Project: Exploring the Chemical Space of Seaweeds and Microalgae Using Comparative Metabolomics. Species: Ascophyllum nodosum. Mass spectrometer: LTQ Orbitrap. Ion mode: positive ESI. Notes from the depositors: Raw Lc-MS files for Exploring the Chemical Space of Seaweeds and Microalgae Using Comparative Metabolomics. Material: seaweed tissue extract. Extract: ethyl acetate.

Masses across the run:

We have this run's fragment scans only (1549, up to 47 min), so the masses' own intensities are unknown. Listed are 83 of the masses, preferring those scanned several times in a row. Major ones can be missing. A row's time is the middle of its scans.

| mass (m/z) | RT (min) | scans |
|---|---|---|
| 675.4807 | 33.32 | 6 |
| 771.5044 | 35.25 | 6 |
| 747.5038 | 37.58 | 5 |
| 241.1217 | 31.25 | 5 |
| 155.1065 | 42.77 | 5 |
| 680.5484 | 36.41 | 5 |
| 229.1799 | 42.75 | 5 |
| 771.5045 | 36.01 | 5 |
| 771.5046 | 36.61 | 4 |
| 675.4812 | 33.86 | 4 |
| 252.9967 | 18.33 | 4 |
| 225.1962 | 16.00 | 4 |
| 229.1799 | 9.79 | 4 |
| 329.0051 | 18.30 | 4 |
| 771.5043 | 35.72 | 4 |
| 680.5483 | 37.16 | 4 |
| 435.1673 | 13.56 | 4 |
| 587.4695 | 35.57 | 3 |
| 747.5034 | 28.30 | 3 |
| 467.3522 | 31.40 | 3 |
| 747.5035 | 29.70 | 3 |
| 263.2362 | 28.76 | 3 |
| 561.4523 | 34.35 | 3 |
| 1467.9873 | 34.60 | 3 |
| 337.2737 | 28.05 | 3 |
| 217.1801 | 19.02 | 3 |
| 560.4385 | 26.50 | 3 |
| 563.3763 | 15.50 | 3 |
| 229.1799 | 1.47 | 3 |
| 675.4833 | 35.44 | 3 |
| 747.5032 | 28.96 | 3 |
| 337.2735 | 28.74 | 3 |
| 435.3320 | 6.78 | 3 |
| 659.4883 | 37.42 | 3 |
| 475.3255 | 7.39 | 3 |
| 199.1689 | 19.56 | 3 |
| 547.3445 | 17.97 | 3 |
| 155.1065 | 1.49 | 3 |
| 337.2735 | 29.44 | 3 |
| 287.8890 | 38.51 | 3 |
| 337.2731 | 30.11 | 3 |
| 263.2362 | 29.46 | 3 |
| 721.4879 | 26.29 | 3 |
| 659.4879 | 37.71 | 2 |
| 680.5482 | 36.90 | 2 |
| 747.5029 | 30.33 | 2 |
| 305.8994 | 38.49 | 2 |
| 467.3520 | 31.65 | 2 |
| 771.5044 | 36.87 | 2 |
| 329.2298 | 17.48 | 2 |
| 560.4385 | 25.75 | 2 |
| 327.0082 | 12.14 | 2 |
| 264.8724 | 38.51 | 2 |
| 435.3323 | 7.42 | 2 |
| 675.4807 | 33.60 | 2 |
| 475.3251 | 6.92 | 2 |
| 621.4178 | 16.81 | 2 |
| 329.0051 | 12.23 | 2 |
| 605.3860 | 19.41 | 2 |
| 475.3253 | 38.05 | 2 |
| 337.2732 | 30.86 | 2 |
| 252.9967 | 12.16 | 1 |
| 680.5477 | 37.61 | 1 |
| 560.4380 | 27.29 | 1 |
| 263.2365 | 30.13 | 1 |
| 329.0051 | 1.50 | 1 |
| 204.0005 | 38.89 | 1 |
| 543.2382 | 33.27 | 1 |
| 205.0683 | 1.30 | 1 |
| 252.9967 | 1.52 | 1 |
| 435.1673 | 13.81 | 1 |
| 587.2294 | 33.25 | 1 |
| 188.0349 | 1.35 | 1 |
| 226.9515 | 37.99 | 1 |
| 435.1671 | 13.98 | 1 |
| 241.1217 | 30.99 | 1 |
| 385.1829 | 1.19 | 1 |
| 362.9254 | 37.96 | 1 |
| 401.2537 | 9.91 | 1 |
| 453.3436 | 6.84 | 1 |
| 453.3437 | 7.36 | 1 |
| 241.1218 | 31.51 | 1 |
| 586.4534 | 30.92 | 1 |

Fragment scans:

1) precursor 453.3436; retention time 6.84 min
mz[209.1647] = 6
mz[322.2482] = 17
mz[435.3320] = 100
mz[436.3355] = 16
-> Mass differences fit H2O to 435.3320. Peaks explained: 435.3320 C24H43N4O3+, 322.2482 C18H32N3O2+. Tentatively O=C1CCCCCNC(=O)CCCCCNC(=O)CCCCCNC(=O)CCCCCN1 (C24H44N4O4, [M+H]+). Class: Lactams.
Candidates for C24H44N4O4 [M+H]+, with the chance of each:
- O=C1CCCCCNC(=O)CCCCCNC(=O)CCCCCNC(=O)CCCCCN1 0.65
- not listed 0.35

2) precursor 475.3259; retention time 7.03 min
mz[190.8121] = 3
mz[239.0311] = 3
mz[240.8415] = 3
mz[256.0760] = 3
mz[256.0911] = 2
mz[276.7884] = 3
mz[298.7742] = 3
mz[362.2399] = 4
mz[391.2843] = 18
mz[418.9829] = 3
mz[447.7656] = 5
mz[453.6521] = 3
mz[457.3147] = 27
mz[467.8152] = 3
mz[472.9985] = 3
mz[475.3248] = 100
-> Elutes with scan 1, and together they fit one molecule, C24H44N4O4, as [M+H]+ there and [M+Na]+ here. So this ion is probably C24H44N4NaO4+.
Candidates for C24H44N4O4 [M+Na]+, with the chance of each:
- O=C1CCCCCNC(=O)CCCCCNC(=O)CCCCCNC(=O)CCCCCN1 0.20
- CC(C)CC1NC(=O)C(CC(C)C)NC(=O)C(CC(C)C)NC(=O)C(CC(C)C)NC1=O 0.13
- O=C1CCCCC(=O)NCCCCCCNC(=O)CCCCC(=O)NCCCCCCN1 0.03
- not listed 0.64

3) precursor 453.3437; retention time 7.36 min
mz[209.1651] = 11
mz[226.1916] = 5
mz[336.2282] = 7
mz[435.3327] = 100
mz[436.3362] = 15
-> Mass differences fit H2O to 435.3327. Assigned product ions: 435.3327 C24H43N4O3+, 336.2282 C18H30N3O3+, 226.1916 C12H24N3O+, 209.1651 C12H21N2O+. Tentatively O=C1CCCCC(=O)NCCCCCCNC(=O)CCCCC(=O)NCCCCCCN1 (C24H44N4O4, [M+H]+). Class: Lactams.
Candidates for C24H44N4O4 [M+H]+, with the chance of each:
- O=C1CCCCC(=O)NCCCCCCNC(=O)CCCCC(=O)NCCCCCCN1 0.65
- O=C1CCCCCNC(=O)CCCCCNC(=O)CCCCCNC(=O)CCCCCN1 0.08
- not listed 0.27

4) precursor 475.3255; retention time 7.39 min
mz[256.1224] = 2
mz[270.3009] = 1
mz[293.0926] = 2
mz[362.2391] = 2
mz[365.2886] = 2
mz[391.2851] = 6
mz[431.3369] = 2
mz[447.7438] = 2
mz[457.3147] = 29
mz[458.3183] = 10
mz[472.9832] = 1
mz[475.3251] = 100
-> Appears at about the same time as scan 3, and together they fit one molecule, C24H44N4O4, as [M+H]+ there and [M+Na]+ here. So this ion is probably C24H44N4NaO4+.
Candidates for C24H44N4O4 [M+Na]+, with the chance of each:
- O=C1CCCCCNC(=O)CCCCCNC(=O)CCCCCNC(=O)CCCCCN1 0.25
- CC(C)CC1NC(=O)C(CC(C)C)NC(=O)C(CC(C)C)NC(=O)C(CC(C)C)NC1=O 0.16
- O=C1CCCCC(=O)NCCCCCCNC(=O)CCCCC(=O)NCCCCCCN1 0.04
- not listed 0.55

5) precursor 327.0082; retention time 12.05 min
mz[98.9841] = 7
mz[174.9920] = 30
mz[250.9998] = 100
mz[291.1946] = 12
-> Ion C9H19Cl3O4P+, likely [M+H]+ of C9H18Cl3O4P; structure open. Class: Organic phosphoric acids and derivatives.

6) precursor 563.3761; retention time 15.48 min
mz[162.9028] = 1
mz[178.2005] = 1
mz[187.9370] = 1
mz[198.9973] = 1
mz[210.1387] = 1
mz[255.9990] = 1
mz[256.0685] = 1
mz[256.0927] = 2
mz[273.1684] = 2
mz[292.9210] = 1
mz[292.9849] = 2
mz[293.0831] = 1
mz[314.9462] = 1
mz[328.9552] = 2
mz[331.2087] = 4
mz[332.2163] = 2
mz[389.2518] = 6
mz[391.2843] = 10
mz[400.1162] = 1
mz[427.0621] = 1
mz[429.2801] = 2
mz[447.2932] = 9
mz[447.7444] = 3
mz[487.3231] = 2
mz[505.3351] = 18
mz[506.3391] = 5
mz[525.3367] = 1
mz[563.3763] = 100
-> Tentatively PPG (9), CC(O)COC(C)COC(C)COC(C)COC(C)COC(C)COC(C)COC(C)COC(C)CO or a related isomer (C27H56O10, [M+Na]+).
Candidates for C27H56O10 [M+Na]+, with the chance of each:
- PPG (9), CC(O)COC(C)COC(C)COC(C)COC(C)COC(C)COC(C)COC(C)COC(C)CO 0.46
- not listed 0.54

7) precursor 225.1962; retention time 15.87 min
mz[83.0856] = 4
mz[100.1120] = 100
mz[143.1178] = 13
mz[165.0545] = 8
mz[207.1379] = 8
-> Likely Dicyclohexylurea, O=C(NC1CCCCC1)NC1CCCCC1 (C13H24N2O, [M+H]+). A better scan would help confirm this.
Candidates for C13H24N2O [M+H]+, with the chance of each:
- Dicyclohexylurea, O=C(NC1CCCCC1)NC1CCCCC1 0.74
- not listed 0.26

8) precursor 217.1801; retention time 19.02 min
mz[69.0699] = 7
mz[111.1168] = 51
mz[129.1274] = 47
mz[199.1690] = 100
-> Fragments: 199.1690 C12H23O2+, 111.1168 C8H15+. Ion C12H25O3+, likely [M+H]+ of C12H24O3; structure open.
Candidates for C12H24O3 [M+H]+, with the chance of each:
- CC(C)C(=O)OCC(C)(C)C(O)C(C)C 0.10
- 3-hydroxy-2,4,4-trimethylpentyl 2-methylpropanoate, CC(C)C(=O)OCC(C)C(O)C(C)(C)C 0.03
- not listed 0.87

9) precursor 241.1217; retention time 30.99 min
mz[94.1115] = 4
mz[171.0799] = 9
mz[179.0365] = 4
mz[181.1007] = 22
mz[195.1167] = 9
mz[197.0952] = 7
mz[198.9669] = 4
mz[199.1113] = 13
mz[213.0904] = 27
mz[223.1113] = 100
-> Mass differences fit H2O to 223.1113, C2H4 to 213.0904, C2H2O to 199.1113, C2H4O2 to 181.1007. Peaks explained: 223.1113 C16H15O+, 213.0904 C14H13O2+, 199.1113 C14H15O+, 195.1167 C15H15+, 181.1007 C14H13+, 171.0799 C12H11O+. Ion C16H17O2+, likely [M+H]+ of C16H16O2; structure open.

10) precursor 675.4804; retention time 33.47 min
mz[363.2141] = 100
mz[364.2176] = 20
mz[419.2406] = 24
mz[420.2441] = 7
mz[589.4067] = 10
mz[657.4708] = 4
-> Assigned product ions: 589.4067 C33H58NaO7+, 419.2406 C22H36NaO6+, 363.2141 C19H32NaO5+. Ion C38H68NaO8+, likely [M+Na]+ of C38H68O8; structure open.

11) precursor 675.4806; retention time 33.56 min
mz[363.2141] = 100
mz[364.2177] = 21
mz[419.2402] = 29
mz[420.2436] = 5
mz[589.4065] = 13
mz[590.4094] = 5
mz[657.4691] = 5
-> Ion C38H68NaO8+, likely [M+Na]+ of C38H68O8; structure open.

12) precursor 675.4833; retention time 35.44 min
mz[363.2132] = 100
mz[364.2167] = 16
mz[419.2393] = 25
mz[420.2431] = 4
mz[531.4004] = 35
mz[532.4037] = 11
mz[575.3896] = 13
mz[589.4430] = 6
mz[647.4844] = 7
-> Ion C38H68NaO8+, likely [M+Na]+ of C38H68O8; structure open.

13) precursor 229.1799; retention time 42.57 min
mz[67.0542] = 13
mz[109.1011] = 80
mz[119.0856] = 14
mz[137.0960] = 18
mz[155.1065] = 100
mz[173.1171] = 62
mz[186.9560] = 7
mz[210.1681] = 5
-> Mass differences fit C4H8 to 173.1171. Ion C13H25O3+, likely [M+H]+ of C13H24O3; structure open.

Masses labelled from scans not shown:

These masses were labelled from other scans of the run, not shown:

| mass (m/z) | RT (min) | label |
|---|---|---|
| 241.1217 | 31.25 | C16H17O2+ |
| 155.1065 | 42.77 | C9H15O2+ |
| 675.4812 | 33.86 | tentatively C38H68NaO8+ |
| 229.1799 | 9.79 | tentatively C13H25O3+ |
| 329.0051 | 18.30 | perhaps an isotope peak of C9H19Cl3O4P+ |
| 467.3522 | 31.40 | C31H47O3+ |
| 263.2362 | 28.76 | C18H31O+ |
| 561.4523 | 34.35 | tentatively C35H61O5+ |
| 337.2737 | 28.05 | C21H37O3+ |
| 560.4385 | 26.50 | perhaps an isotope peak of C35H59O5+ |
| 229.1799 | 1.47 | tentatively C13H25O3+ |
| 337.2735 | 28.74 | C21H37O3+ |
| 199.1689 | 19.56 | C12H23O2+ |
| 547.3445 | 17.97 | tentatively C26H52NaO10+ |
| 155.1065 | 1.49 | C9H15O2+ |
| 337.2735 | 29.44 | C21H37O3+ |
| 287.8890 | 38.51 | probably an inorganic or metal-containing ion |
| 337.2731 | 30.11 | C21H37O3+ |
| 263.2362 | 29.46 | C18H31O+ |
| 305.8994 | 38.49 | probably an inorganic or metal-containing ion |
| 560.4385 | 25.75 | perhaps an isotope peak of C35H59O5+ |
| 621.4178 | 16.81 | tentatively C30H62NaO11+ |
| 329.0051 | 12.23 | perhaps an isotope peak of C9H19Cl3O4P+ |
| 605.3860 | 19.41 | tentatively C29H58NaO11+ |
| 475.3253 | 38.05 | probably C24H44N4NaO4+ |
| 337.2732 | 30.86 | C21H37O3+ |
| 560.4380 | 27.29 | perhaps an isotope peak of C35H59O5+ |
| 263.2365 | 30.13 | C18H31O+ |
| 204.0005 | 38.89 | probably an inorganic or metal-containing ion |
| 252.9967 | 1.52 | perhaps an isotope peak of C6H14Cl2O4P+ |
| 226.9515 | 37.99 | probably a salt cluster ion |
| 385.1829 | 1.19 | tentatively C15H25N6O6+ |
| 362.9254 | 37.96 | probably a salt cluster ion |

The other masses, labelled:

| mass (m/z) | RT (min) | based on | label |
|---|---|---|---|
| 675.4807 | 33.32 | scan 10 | probably C38H68O8 [M+Na]+ |
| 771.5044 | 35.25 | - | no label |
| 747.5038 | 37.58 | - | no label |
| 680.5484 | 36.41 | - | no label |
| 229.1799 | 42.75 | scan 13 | probably C13H24O3 [M+H]+ |
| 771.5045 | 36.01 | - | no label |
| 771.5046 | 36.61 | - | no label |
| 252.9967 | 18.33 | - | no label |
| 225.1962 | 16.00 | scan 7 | likely Dicyclohexylurea, C13H24N2O [M+H]+, usually a lab contaminant |
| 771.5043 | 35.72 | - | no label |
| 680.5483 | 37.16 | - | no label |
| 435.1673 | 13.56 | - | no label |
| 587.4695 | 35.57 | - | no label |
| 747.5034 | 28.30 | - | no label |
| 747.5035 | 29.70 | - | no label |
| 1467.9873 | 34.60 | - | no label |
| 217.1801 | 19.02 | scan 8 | probably C12H24O3 [M+H]+ |
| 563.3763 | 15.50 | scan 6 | tentatively PPG (9) or an isomer, C27H56O10 [M+Na]+, usually a lab contaminant |
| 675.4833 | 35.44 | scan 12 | probably C38H68O8 [M+Na]+ |
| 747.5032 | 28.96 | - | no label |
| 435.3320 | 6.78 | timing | probably [M+H-H2O]+ of the molecule that gives 453.3436 (tentatively O=C1CCCCCNC(=O)CCCCCNC(=O)CCCCCNC(=O)CCCCCN1), usually a lab contaminant |
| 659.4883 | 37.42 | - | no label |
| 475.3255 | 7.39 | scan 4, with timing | probably [M+Na]+ of the molecule that gives 453.3437 (tentatively O=C1CCCCC(=O)NCCCCCCNC(=O)CCCCC(=O)NCCCCCCN1), usually a lab contaminant |
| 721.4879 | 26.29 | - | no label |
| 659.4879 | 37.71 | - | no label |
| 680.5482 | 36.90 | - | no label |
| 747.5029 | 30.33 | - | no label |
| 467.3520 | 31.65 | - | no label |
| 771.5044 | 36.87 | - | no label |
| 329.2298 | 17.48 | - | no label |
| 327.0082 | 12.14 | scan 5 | probably C9H18Cl3O4P [M+H]+ |
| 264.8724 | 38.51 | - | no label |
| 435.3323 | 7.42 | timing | probably [M+H-H2O]+ of the molecule that gives 453.3437 (tentatively O=C1CCCCC(=O)NCCCCCCNC(=O)CCCCC(=O)NCCCCCCN1), usually a lab contaminant |
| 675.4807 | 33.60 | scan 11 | probably C38H68O8 [M+Na]+ |
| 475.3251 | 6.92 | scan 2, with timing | probably [M+Na]+ of the molecule that gives 453.3436 (tentatively O=C1CCCCCNC(=O)CCCCCNC(=O)CCCCCNC(=O)CCCCCN1), usually a lab contaminant |
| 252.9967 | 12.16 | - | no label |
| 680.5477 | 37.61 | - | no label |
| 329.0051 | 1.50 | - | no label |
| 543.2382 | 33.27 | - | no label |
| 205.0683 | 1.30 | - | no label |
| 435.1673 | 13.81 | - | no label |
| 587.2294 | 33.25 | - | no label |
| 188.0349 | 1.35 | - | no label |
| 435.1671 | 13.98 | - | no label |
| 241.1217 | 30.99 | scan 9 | probably C16H16O2 [M+H]+ |
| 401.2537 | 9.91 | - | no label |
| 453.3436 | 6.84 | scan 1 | tentatively O=C1CCCCCNC(=O)CCCCCNC(=O)CCCCCNC(=O)CCCCCN1, C24H44N4O4 [M+H]+, usually a lab contaminant |
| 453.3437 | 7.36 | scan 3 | tentatively O=C1CCCCC(=O)NCCCCCCNC(=O)CCCCC(=O)NCCCCCCN1, C24H44N4O4 [M+H]+, usually a lab contaminant |
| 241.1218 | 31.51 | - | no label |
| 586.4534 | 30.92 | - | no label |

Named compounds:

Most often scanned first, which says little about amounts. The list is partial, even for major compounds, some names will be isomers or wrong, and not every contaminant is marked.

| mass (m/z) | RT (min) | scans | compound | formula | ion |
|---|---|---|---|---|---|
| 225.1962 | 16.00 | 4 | likely Dicyclohexylurea, usually a lab contaminant | C13H24N2O | [M+H]+ |
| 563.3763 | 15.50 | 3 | tentatively PPG (9) or an isomer, usually a lab contaminant | C27H56O10 | [M+Na]+ |
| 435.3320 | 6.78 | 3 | tentatively O=C1CCCCCNC(=O)CCCCCNC(=O)CCCCCNC(=O)CCCCCN1, usually a lab contaminant | C24H44N4O4 | probably [M+H-H2O]+ |
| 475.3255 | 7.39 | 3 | tentatively O=C1CCCCC(=O)NCCCCCCNC(=O)CCCCC(=O)NCCCCCCN1, usually a lab contaminant | C24H44N4O4 | probably [M+Na]+ |